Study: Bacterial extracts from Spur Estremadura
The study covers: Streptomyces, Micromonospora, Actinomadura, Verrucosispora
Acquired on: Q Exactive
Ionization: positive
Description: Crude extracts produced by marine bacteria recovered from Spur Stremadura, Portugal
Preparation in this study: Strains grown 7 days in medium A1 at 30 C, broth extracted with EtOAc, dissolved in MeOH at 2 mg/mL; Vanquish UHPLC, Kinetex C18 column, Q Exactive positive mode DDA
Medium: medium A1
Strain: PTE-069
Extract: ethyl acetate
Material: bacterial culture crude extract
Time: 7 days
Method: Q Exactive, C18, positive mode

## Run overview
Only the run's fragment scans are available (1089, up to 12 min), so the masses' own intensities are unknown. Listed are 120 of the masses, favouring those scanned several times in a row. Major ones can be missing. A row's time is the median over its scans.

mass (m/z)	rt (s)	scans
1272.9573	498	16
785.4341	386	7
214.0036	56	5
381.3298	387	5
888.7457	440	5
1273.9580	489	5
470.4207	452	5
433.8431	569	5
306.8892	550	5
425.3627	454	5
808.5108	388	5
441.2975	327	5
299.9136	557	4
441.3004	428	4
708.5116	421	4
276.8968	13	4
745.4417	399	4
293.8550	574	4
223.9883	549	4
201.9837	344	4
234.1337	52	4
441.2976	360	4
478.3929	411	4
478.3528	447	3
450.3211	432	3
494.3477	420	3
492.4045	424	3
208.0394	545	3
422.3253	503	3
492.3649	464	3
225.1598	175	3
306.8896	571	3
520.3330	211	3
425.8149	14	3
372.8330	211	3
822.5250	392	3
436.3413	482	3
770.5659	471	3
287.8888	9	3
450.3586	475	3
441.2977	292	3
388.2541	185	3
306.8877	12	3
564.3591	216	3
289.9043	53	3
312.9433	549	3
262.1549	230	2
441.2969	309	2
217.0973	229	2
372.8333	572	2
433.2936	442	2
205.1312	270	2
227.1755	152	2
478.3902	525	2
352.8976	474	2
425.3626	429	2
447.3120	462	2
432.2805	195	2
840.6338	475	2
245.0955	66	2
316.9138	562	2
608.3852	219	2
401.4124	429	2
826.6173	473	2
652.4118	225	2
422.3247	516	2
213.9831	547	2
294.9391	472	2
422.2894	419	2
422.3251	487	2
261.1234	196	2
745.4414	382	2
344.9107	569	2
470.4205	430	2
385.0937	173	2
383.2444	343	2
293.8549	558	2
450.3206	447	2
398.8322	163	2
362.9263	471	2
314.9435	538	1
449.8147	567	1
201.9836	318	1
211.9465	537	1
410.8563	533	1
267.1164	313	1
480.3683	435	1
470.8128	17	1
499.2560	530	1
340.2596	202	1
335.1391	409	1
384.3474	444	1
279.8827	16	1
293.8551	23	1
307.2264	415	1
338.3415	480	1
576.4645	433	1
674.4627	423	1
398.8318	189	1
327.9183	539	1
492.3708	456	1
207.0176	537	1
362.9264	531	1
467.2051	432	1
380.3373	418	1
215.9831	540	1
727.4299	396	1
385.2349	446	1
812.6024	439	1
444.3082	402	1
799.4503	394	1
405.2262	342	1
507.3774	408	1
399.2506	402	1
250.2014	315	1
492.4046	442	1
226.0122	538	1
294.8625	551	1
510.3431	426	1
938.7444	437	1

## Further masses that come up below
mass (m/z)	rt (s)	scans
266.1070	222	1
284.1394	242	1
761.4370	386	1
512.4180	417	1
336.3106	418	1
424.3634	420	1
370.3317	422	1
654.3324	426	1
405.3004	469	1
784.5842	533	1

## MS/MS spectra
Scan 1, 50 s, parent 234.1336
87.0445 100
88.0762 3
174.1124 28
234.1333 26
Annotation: [M+H]+ of C10H19NO5; best candidate, uncertain: 2-[2-acetyloxyethyl(2-hydroxyethyl)amino]ethyl acetate, CC(=O)OCCN(CCO)CCOC(C)=O. (p = 0.64). Class: Carboxylic acids and derivatives.
Chance of each structure for C10H19NO5 [M+H]+:
- 2-[2-acetyloxyethyl(2-hydroxyethyl)amino]ethyl acetate, CC(=O)OCCN(CCO)CCOC(C)=O, p=64%
- none of these, p=36%
Annotated peaks:
- 87.0445 C4H7O2+ loss of C6H13NO3
- 174.1124 C8H16NO3+ loss of C2H4O2
- 234.1333 precursor

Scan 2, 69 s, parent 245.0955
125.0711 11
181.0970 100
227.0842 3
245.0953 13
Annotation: [M+H]+ of C10H16N2O3S; a weak lead is Cyclo(L-Pro-OMet), C[S+]([O-])CCC1NC(=O)C2CCCN2C1=O or something close to it. (p = 0.62). Class: Carboxylic acids and derivatives.
Annotated peaks:
- 125.0711 C6H9N2O+ loss of C4H8O2S
- 181.0970 C9H13N2O2+ loss of CH4OS
- 245.0953 precursor

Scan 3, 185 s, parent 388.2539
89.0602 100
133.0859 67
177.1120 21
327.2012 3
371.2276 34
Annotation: Best structure, with high confidence: Octaethylene glycol, OCCOCCOCCOCCOCCOCCOCCOCCO (C16H34O9, [M+NH4]+). (p = 0.92). Class: Organooxygen compounds.
Chance of each structure for C16H34O9 [M+NH4]+:
- Octaethylene glycol, OCCOCCOCCOCCOCCOCCOCCOCCO, p=92%
- none of these, p=8%
Annotated peaks:
- 89.0602 C4H9O2+ (*CCOCCO)
- 133.0859 C6H13O3+ (*CCOCCOCCO)
- 177.1120 C8H17O4+ (*CCOCCOCCOCCO)
- 371.2276 C16H35O9+ loss of NH3

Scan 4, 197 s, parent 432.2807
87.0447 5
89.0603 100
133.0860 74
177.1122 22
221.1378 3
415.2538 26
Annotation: Likely Nonaethylene glycol, OCCOCCOCCOCCOCCOCCOCCOCCOCCO (C18H38O10, [M+NH4]+). (p = 0.88). Class: Organooxygen compounds.
Chance of each structure for C18H38O10 [M+NH4]+:
- Nonaethylene glycol, OCCOCCOCCOCCOCCOCCOCCOCCOCCO, p=88%
- none of these, p=12%
Annotated peaks:
- 87.0447 C4H7O2+
- 89.0603 C4H9O2+ (*CCOCCO)
- 133.0860 C6H13O3+ (*CCOCCOCCO)
- 177.1122 C8H17O4+ (*CCOCCOCCOCCO)
- 415.2538 C18H39O10+ loss of NH3

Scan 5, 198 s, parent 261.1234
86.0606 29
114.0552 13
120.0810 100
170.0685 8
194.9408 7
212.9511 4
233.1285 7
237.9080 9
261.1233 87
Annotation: Level 3: C14H16N2O3 | [M+H]+ | cyclo(Phe-4-Hyp) or isomer | O=C1NC(Cc2ccccc2)C(=O)N2CC(O)CC12 Ambiguous: cyclo(-L-Phe-D-6-Hyp) (O=C1C(Cc2ccccc2)NC(=O)C2(O)CCCN12) fits too.
Annotated peaks:
- 114.0552 C5H8NO2+ loss of C9H9NO
- 120.0810 C8H10N+ loss of C6H7NO3
- 233.1285 C13H17N2O2+ loss of CO
- 261.1233 precursor

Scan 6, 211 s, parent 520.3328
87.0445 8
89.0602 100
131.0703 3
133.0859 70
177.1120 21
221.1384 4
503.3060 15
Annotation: C22H46O12, seen as [M+NH4]+. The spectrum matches undecaethylene glycol, C(COCCOCCOCCO)OCCOCCOCCOCCOCCOCCOCCO (MSI level 2). (Organic oxygen compounds / Organooxygen compounds).
Annotated peaks:
- 87.0445 C4H7O2+
- 89.0602 C4H9O2+ (*CCOCCO)
- 131.0703 C6H11O3+
- 133.0859 C6H13O3+ (*CCOCCOCCO)
- 177.1120 C8H17O4+ (*CCOCCOCCOCCO)
- 221.1384 C10H21O5+ (*CCOCCOCCOCCOCCO)
- 503.3060 C22H47O12+ loss of NH3

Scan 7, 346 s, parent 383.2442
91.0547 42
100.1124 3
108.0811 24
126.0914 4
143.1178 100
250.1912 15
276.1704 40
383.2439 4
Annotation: Likely 1-benzyl-3-[6-(benzylcarbamoylamino)hexyl]urea, O=C(NCCCCCCNC(=O)NCc1ccccc1)NCc1ccccc1 (C22H30N4O2, [M+H]+). (p = 0.74). Class: Benzene and substituted derivatives.
Chance of each structure for C22H30N4O2 [M+H]+:
- 1-benzyl-3-[6-(benzylcarbamoylamino)hexyl]urea, O=C(NCCCCCCNC(=O)NCc1ccccc1)NCc1ccccc1, p=74%
- none of these, p=26%
Annotated peaks:
- 91.0547 C7H7+ benzyl/tropylium
- 108.0811 C7H10N+ (*NCc1ccccc1)
- 126.0914 C7H12NO+
- 143.1178 C7H15N2O+
- 250.1912 C14H24N3O+ (*NCCCCCCNC(=O)NCc1ccccc1)
- 276.1704 C15H22N3O2+ (*C(=O)NCCCCCCNC(=O)NCc1ccccc1)
- 383.2439 precursor

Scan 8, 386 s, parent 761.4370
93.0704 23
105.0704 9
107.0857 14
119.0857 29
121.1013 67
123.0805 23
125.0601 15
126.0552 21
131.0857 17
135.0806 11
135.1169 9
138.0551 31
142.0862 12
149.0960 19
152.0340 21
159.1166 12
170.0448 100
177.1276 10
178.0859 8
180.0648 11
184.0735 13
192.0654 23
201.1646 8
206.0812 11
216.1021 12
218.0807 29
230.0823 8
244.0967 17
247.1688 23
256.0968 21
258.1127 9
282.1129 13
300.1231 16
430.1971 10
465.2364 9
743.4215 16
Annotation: [M+H-H2O]+ of C44H62N2O10; a weak lead is Factumycin, CC=CC=CC1OC(O)(C(CC)C(=O)NCC=CC=C(C)C(OC)C(C)C(O)C(O)C=CC=CC=CC=C(C)C(=O)c2c(O)ccn(C)c2=O)CC(O)C1(C)C or something close to it. (p = 0.51).
Annotated peaks:
- 93.0704 C7H9+
- 105.0704 C8H9+
- 107.0857 C8H11+
- 119.0857 C9H11+
- 121.1013 C9H13+
- 123.0805 C8H11O+
- 125.0601 C7H9O2+
- 126.0552 C6H8NO2+
- 131.0857 C10H11+
- 135.0806 C9H11O+
- 135.1169 C10H15+
- 138.0551 C7H8NO2+
- 142.0862 C7H12NO2+
- 149.0960 C10H13O+
- 152.0340 C7H6NO3+
- 159.1166 C12H15+
- 170.0448 C7H8NO4+
- 177.1276 C12H17O+
- 178.0859 C10H12NO2+
- 180.0648 C9H10NO3+
- 192.0654 C10H10NO3+
- 201.1646 C15H21+
- 206.0812 C11H12NO3+
- 216.1021 C13H14NO2+
- 218.0807 C12H12NO3+
- 230.0823 C13H12NO3+
- 244.0967 C14H14NO3+
- 247.1688 C16H23O2+
- 256.0968 C15H14NO3+
- 258.1127 C15H16NO3+
- 282.1129 C17H16NO3+
- 300.1231 C17H18NO4+

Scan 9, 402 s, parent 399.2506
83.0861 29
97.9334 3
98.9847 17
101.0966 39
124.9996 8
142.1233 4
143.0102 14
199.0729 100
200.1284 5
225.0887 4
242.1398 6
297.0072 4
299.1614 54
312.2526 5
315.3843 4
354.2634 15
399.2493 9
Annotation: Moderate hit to Tri(butoxyethyl)phosphate, CCCCOCCOP(=O)(OCCOCCCC)OCCOCCCC; C18H39O7P as [M+H]+. The formula is firmer than the structure. Compound class: Organic phosphoric acids and derivatives.
Annotated peaks:
- 83.0861 C6H11+
- 98.9847 H4O4P+
- 101.0966 C6H13O+
- 124.9996 C2H6O4P+
- 143.0102 C2H8O5P+
- 199.0729 C6H16O5P+
- 225.0887 C8H18O5P+ loss of C10H22O2
- 299.1614 C12H28O6P+ loss of C6H12O
- 399.2493 precursor

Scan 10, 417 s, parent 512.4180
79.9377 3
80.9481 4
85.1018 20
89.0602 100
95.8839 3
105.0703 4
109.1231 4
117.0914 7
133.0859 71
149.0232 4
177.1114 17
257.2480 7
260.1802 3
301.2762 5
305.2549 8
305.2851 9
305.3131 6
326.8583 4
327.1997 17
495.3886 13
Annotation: [M+NH4]+ of C26H54O8; a weak lead is Dodecylheptaglycol, CCCCCCCCCCCCOCCOCCOCCOCCOCCOCCOCCO or something close to it. (p = 0.68). Class: Organooxygen compounds.
Annotated peaks:
- 85.1018 C6H13+
- 89.0602 C4H9O2+
- 105.0703 C8H9+
- 117.0914 C6H13O2+
- 133.0859 C6H13O3+
- 177.1114 C8H17O4+
- 257.2480 C16H33O2+
- 495.3886 C26H55O8+ loss of NH3

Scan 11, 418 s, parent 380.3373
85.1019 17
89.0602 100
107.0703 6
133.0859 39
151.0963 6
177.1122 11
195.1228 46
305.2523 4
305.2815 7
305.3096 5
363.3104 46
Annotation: Likely 3,6,9,12-Tetraoxatetracosan-1-ol, CCCCCCCCCCCCOCCOCCOCCOCCO or a close isomer (C20H42O5, [M+NH4]+). (p = 0.73). Class: Organooxygen compounds.
Annotated peaks:
- 85.1019 C6H13+
- 107.0703 C4H11O3+
- 151.0963 C6H15O4+
- 195.1228 C8H19O5+ loss of C12H27N
- 363.3104 C20H43O5+ loss of NH3

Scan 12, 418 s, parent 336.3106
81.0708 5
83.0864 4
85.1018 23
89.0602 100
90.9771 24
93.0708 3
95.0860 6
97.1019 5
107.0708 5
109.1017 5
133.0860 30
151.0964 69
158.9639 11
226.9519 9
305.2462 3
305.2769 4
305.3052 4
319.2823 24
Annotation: [M+NH4]+ of C18H38O4; a weak lead is Triethylene Glycol Monododecyl Ether, CCCCCCCCCCCCOCCOCCOCCO or something close to it. (p = 0.62). Class: Organooxygen compounds.
Annotated peaks:
- 81.0708 C6H9+
- 83.0864 C6H11+
- 85.1018 C6H13+
- 95.0860 C7H11+
- 97.1019 C7H13+
- 107.0708 C4H11O3+
- 109.1017 C8H13+
- 151.0964 C6H15O4+ loss of C12H27N

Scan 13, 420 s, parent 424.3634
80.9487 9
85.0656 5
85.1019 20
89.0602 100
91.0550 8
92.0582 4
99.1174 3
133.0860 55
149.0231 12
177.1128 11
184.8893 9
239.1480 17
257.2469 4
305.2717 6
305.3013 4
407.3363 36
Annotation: [M+NH4]+ of C22H46O6; a weak lead is Laureth-5, CCCCCCCCCCCCOCCOCCOCCOCCOCCO or something close to it. (p = 0.66). Class: Organooxygen compounds.
Annotated peaks:
- 85.0656 C5H9O+
- 85.1019 C6H13+
- 91.0550 C7H7+
- 239.1480 C10H23O6+ loss of C12H27N
- 407.3363 C22H47O6+ loss of NH3

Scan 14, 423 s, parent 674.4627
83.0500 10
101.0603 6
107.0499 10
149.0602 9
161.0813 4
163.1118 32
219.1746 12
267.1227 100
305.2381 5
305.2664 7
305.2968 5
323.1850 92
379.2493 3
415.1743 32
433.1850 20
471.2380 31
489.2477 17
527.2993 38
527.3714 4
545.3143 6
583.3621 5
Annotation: Likely CC(C)(C)c1cc(CCC(=O)OCC(CO)(CO)COC(=O)CCc2cc(C(C)(C)C)c(O)c(C(C)(C)C)c2)cc(C(C)(C)C)c1O (C39H60O8, [M+NH4]+). (p = 0.77).
Chance of each structure for C39H60O8 [M+NH4]+:
- CC(C)(C)c1cc(CCC(=O)OCC(CO)(CO)COC(=O)CCc2cc(C(C)(C)C)c(O)c(C(C)(C)C)c2)cc(C(C)(C)C)c1O, p=77%
- none of these, p=23%
Annotated peaks:
- 83.0500 C5H7O+
- 101.0603 C5H9O2+
- 107.0499 C7H7O+ hydroxybenzyl
- 149.0602 C9H9O2+
- 163.1118 C11H15O+
- 219.1746 C15H23O+ (*Cc1cc(C(C)(C)C)c(O)c(C(C)(C)C)c1)
- 267.1227 C14H19O5+
- 323.1850 C18H27O5+
- 433.1850 C23H29O8+
- 489.2477 C27H37O8+ loss of C12H27N
- 527.3714 C33H51O5+ loss of C6H13NO3

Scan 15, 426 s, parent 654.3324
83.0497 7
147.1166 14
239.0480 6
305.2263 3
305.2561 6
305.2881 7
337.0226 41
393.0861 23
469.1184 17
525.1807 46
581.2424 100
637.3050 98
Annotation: [M+NH4]+ of C33H50O8P2; best candidate, uncertain: CC(C)(C)c1ccc(OP2(=O)OCC3(CO2)COP(=O)(Oc2ccc(C(C)(C)C)cc2C(C)(C)C)OC3)c(C(C)(C)C)c1. (p = 0.66). Class: Organic phosphoric acids and derivatives.
Chance of each structure for C33H50O8P2 [M+NH4]+:
- CC(C)(C)c1ccc(OP2(=O)OCC3(CO2)COP(=O)(Oc2ccc(C(C)(C)C)cc2C(C)(C)C)OC3)c(C(C)(C)C)c1, p=66%
- none of these, p=34%
Annotated peaks:
- 83.0497 C5H7O+
- 147.1166 C11H15+
- 239.0480 C11H12O4P+
- 337.0226 C11H15O8P2+
- 393.0861 C15H23O8P2+
- 469.1184 C21H27O8P2+ loss of C12H27N
- 525.1807 C25H35O8P2+ loss of C8H19N
- 581.2424 C29H43O8P2+ loss of C4H11N
- 637.3050 C33H51O8P2+ loss of NH3

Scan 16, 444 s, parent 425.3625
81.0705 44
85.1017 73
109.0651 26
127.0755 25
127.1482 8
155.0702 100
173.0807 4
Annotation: Likely DINCH, CC(C)CCCCCCOC(=O)C1CCCCC1C(=O)OCCCCCCC(C)C (C26H48O4, [M+H]+). (p = 0.82). Class: Fatty Acyls.
Chance of each structure for C26H48O4 [M+H]+:
- DINCH, CC(C)CCCCCCOC(=O)C1CCCCC1C(=O)OCCCCCCC(C)C, p=82%
- dinonyl cyclohexane-1,2-dicarboxylate, CCCCCCCCCOC(=O)C1CCCCC1C(=O)OCCCCCCCCC, p=4%
- none of these, p=14%
Annotated peaks:
- 81.0705 C6H9+
- 85.1017 C6H13+ (*CCCC(C)C)
- 109.0651 C7H9O+
- 127.0755 C7H11O2+
- 127.1482 C9H19+ (*CCCCCCC(C)C)
- 155.0702 C8H11O3+
- 173.0807 C8H13O4+

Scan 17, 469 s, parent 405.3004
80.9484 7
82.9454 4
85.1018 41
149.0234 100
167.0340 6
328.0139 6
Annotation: [M+H]+ of C25H40O4; a weak lead is 2-O-(6-methylheptyl) 1-O-nonyl benzene-1,2-dicarboxylate, CCCCCCCCCOC(=O)c1ccccc1C(=O)OCCCCCC(C)C or something close to it. (p = 0.52). Class: Benzene and substituted derivatives.
Annotated peaks:
- 85.1018 C6H13+
- 149.0234 C8H5O3+
- 167.0340 C8H7O4+

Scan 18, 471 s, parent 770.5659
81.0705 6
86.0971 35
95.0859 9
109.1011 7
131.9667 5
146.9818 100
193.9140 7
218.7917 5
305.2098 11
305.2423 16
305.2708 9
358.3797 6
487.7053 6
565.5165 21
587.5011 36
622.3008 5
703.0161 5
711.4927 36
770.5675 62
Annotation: [M+Na]+ of PC 33:0, C41H82NO8P. (p = 0.98).
Annotated peaks:
- 81.0705 C6H9+
- 86.0971 C5H12N+
- 95.0859 C7H11+
- 109.1011 C8H13+
- 146.9818 C2H5NaO4P+
- 305.2098 C17H30NaO3+
- 565.5165 C34H70NaO4+
- 711.4927 C38H73NaO8P+ loss of C3H9N
- 770.5675 precursor

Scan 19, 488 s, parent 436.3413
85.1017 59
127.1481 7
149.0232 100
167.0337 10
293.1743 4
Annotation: Likely Diisononyl phthalate, CC(C)CCCCCCOC(=O)c1ccccc1C(=O)OCCCCCCC(C)C or a close isomer (C26H42O4, [M+NH4]+). (p = 0.75). Class: Benzene and substituted derivatives.
Annotated peaks:
- 85.1017 C6H13+
- 127.1481 C9H19+
- 149.0232 C8H5O3+
- 167.0337 C8H7O4+
- 293.1743 C17H25O4+ loss of C9H21N

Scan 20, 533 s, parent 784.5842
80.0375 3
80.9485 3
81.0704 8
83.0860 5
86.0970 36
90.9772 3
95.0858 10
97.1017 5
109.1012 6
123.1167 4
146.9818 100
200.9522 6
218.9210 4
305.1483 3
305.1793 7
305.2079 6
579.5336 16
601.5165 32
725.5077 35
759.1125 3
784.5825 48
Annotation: C42H84NO8P, [M+Na]+: PC 34:0 or an isomer (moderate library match).
Annotated peaks:
- 81.0704 C6H9+
- 83.0860 C6H11+
- 86.0970 C5H12N+
- 95.0858 C7H11+
- 97.1017 C7H13+
- 109.1012 C8H13+
- 123.1167 C9H15+
- 146.9818 C2H5NaO4P+
- 601.5165 C37H70NaO4+ loss of C5H14NO4P
- 784.5825 precursor

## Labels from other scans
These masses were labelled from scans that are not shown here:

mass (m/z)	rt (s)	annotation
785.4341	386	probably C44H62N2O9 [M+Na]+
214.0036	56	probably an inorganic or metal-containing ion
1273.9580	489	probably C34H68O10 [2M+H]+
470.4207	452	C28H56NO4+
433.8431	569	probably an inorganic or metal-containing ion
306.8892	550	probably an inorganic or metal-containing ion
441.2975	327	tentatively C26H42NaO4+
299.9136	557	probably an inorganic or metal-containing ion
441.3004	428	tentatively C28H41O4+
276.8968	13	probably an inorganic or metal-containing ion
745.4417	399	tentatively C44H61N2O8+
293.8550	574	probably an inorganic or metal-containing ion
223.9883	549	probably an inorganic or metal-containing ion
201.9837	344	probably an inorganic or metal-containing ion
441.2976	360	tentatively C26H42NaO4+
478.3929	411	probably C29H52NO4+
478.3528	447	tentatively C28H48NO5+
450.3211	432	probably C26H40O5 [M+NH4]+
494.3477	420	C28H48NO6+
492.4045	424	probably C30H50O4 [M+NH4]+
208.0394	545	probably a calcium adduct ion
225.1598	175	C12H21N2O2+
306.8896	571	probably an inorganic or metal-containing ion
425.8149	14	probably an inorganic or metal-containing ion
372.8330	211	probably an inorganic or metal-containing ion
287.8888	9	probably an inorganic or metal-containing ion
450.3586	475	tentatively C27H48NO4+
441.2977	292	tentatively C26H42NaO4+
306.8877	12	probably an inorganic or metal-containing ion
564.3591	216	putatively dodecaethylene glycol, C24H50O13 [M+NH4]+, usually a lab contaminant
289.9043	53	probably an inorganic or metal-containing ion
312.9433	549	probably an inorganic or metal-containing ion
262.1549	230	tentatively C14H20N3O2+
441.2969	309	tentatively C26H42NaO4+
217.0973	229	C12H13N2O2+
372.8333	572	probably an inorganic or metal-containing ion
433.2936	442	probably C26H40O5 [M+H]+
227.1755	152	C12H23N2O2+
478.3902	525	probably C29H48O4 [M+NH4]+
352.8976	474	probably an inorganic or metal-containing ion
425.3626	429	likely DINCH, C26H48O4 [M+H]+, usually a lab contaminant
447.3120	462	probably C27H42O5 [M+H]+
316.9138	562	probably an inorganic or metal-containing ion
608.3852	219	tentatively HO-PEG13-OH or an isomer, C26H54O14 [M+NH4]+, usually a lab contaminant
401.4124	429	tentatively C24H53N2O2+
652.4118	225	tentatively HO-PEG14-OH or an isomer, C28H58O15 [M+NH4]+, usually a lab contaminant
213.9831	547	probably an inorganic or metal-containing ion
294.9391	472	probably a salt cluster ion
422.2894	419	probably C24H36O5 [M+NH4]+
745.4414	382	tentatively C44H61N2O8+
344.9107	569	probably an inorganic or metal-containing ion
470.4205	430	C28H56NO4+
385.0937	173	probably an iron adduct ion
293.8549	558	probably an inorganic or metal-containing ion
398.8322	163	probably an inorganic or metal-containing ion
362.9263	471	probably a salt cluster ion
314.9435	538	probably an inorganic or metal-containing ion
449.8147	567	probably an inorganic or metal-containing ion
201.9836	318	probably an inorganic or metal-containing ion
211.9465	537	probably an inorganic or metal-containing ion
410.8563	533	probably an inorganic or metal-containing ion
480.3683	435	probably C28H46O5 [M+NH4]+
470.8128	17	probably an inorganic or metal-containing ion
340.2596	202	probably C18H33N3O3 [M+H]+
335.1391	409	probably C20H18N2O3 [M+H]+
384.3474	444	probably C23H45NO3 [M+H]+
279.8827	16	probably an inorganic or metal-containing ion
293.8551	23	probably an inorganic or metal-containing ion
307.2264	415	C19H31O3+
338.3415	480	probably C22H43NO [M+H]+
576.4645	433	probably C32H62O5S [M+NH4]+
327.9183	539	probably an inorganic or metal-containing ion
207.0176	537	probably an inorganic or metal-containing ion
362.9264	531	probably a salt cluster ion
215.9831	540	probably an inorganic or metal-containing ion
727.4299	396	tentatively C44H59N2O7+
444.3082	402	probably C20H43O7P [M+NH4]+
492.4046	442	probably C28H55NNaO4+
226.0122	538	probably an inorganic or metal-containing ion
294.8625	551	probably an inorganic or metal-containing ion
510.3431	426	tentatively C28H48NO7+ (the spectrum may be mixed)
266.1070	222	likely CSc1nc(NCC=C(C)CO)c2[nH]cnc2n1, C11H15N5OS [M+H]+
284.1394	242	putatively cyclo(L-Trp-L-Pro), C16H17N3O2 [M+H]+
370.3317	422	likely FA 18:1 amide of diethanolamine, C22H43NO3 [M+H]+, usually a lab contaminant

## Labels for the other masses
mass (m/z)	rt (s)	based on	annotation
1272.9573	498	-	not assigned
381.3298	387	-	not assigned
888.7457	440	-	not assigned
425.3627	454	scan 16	likely DINCH, C26H48O4 [M+H]+, usually a lab contaminant
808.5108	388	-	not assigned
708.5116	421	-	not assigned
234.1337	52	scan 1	tentatively 2-[2-acetyloxyethyl(2-hydroxyethyl)amino]ethyl acetate, C10H19NO5 [M+H]+
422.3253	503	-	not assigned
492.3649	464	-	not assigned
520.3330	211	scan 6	putatively undecaethylene glycol, C22H46O12 [M+NH4]+, usually a lab contaminant
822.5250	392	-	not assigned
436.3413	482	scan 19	likely Diisononyl phthalate or an isomer, C26H42O4 [M+NH4]+, usually a lab contaminant
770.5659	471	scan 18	PC 33:0, C41H82NO8P [M+Na]+
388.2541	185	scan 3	Octaethylene glycol, C16H34O9 [M+NH4]+, usually a lab contaminant
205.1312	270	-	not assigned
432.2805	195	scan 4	likely Nonaethylene glycol, C18H38O10 [M+NH4]+, usually a lab contaminant
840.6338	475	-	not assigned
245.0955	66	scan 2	tentatively Cyclo(L-Pro-OMet) or an isomer, C10H16N2O3S [M+H]+
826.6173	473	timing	probably [2M+NH4]+ of the molecule that gives 405.3004 (C25H40O4), usually a lab contaminant
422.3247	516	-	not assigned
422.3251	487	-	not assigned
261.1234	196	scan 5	tentatively cyclo(Phe-4-Hyp) or an isomer, C14H16N2O3 [M+H]+
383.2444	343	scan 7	likely 1-benzyl-3-[6-(benzylcarbamoylamino)hexyl]urea, C22H30N4O2 [M+H]+, usually a lab contaminant
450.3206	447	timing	probably [M+NH4]+ of the molecule that gives 433.2936 (C26H40O5)
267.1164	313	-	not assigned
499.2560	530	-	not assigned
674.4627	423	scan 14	likely CC(C)(C)c1cc(CCC(=O)OCC(CO)(CO)COC(=O)CCc2cc(C(C)(C)C)c(O)c(C(C)(C)C)c2)cc(C(C)(C)C)c1O, C39H60O8 [M+NH4]+, usually a lab contaminant
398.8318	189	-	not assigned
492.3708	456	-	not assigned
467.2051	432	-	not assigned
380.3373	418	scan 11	likely 3,6,9,12-Tetraoxatetracosan-1-ol or an isomer, C20H42O5 [M+NH4]+, usually a lab contaminant
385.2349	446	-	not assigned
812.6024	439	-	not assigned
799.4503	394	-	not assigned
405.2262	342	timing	probably [M+Na]+ of the molecule that gives 383.2444 (C22H30N4O2), usually a lab contaminant
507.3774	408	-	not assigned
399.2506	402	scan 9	tentatively Tri(butoxyethyl)phosphate or an isomer, C18H39O7P [M+H]+, usually a lab contaminant
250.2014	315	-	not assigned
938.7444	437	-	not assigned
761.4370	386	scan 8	tentatively Factumycin or an isomer, C44H62N2O10 [M+H-H2O]+
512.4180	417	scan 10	tentatively Dodecylheptaglycol or an isomer, C26H54O8 [M+NH4]+, usually a lab contaminant
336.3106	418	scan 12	tentatively Triethylene Glycol Monododecyl Ether or an isomer, C18H38O4 [M+NH4]+, usually a lab contaminant
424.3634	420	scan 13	tentatively Laureth-5 or an isomer, C22H46O6 [M+NH4]+, usually a lab contaminant
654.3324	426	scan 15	tentatively CC(C)(C)c1ccc(OP2(=O)OCC3(CO2)COP(=O)(Oc2ccc(C(C)(C)C)cc2C(C)(C)C)OC3)c(C(C)(C)C)c1, C33H50O8P2 [M+NH4]+, usually a lab contaminant
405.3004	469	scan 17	tentatively 2-O-(6-methylheptyl) 1-O-nonyl benzene-1,2-dicarboxylate or an isomer, C25H40O4 [M+H]+, usually a lab contaminant
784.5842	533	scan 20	tentatively PC 34:0 or an isomer, C42H84NO8P [M+Na]+

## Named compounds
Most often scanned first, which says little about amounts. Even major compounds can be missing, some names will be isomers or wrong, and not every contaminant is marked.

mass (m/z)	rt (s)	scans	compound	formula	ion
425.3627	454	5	likely DINCH, usually a lab contaminant	C26H48O4	[M+H]+
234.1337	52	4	tentatively 2-[2-acetyloxyethyl(2-hydroxyethyl)amino]ethyl acetate	C10H19NO5	[M+H]+
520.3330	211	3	putatively undecaethylene glycol, usually a lab contaminant	C22H46O12	[M+NH4]+
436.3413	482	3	likely Diisononyl phthalate or an isomer, usually a lab contaminant	C26H42O4	[M+NH4]+
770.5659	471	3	PC 33:0	C41H82NO8P	[M+Na]+
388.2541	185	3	Octaethylene glycol, usually a lab contaminant	C16H34O9	[M+NH4]+
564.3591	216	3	putatively dodecaethylene glycol, usually a lab contaminant	C24H50O13	[M+NH4]+
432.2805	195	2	likely Nonaethylene glycol, usually a lab contaminant	C18H38O10	[M+NH4]+
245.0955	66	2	tentatively Cyclo(L-Pro-OMet) or an isomer	C10H16N2O3S	[M+H]+
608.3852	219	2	tentatively HO-PEG13-OH or an isomer, usually a lab contaminant	C26H54O14	[M+NH4]+
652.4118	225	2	tentatively HO-PEG14-OH or an isomer, usually a lab contaminant	C28H58O15	[M+NH4]+
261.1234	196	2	tentatively cyclo(Phe-4-Hyp) or an isomer	C14H16N2O3	[M+H]+
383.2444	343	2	likely 1-benzyl-3-[6-(benzylcarbamoylamino)hexyl]urea, usually a lab contaminant	C22H30N4O2	[M+H]+
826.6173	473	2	tentatively 2-O-(6-methylheptyl) 1-O-nonyl benzene-1,2-dicarboxylate or an isomer, usually a lab contaminant	C25H40O4	probably [2M+NH4]+
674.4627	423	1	likely CC(C)(C)c1cc(CCC(=O)OCC(CO)(CO)COC(=O)CCc2cc(C(C)(C)C)c(O)c(C(C)(C)C)c2)cc(C(C)(C)C)c1O, usually a lab contaminant	C39H60O8	[M+NH4]+
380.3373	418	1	likely 3,6,9,12-Tetraoxatetracosan-1-ol or an isomer, usually a lab contaminant	C20H42O5	[M+NH4]+
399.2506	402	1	tentatively Tri(butoxyethyl)phosphate or an isomer, usually a lab contaminant	C18H39O7P	[M+H]+
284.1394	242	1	putatively cyclo(L-Trp-L-Pro)	C16H17N3O2	[M+H]+
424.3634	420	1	tentatively Laureth-5 or an isomer, usually a lab contaminant	C22H46O6	[M+NH4]+
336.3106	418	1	tentatively Triethylene Glycol Monododecyl Ether or an isomer, usually a lab contaminant	C18H38O4	[M+NH4]+
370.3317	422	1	likely FA 18:1 amide of diethanolamine, usually a lab contaminant	C22H43NO3	[M+H]+
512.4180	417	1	tentatively Dodecylheptaglycol or an isomer, usually a lab contaminant	C26H54O8	[M+NH4]+
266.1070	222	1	likely CSc1nc(NCC=C(C)CO)c2[nH]cnc2n1	C11H15N5OS	[M+H]+
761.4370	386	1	tentatively Factumycin or an isomer	C44H62N2O10	[M+H-H2O]+
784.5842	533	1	tentatively PC 34:0 or an isomer	C42H84NO8P	[M+Na]+
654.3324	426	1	tentatively CC(C)(C)c1ccc(OP2(=O)OCC3(CO2)COP(=O)(Oc2ccc(C(C)(C)C)cc2C(C)(C)C)OC3)c(C(C)(C)C)c1, usually a lab contaminant	C33H50O8P2	[M+NH4]+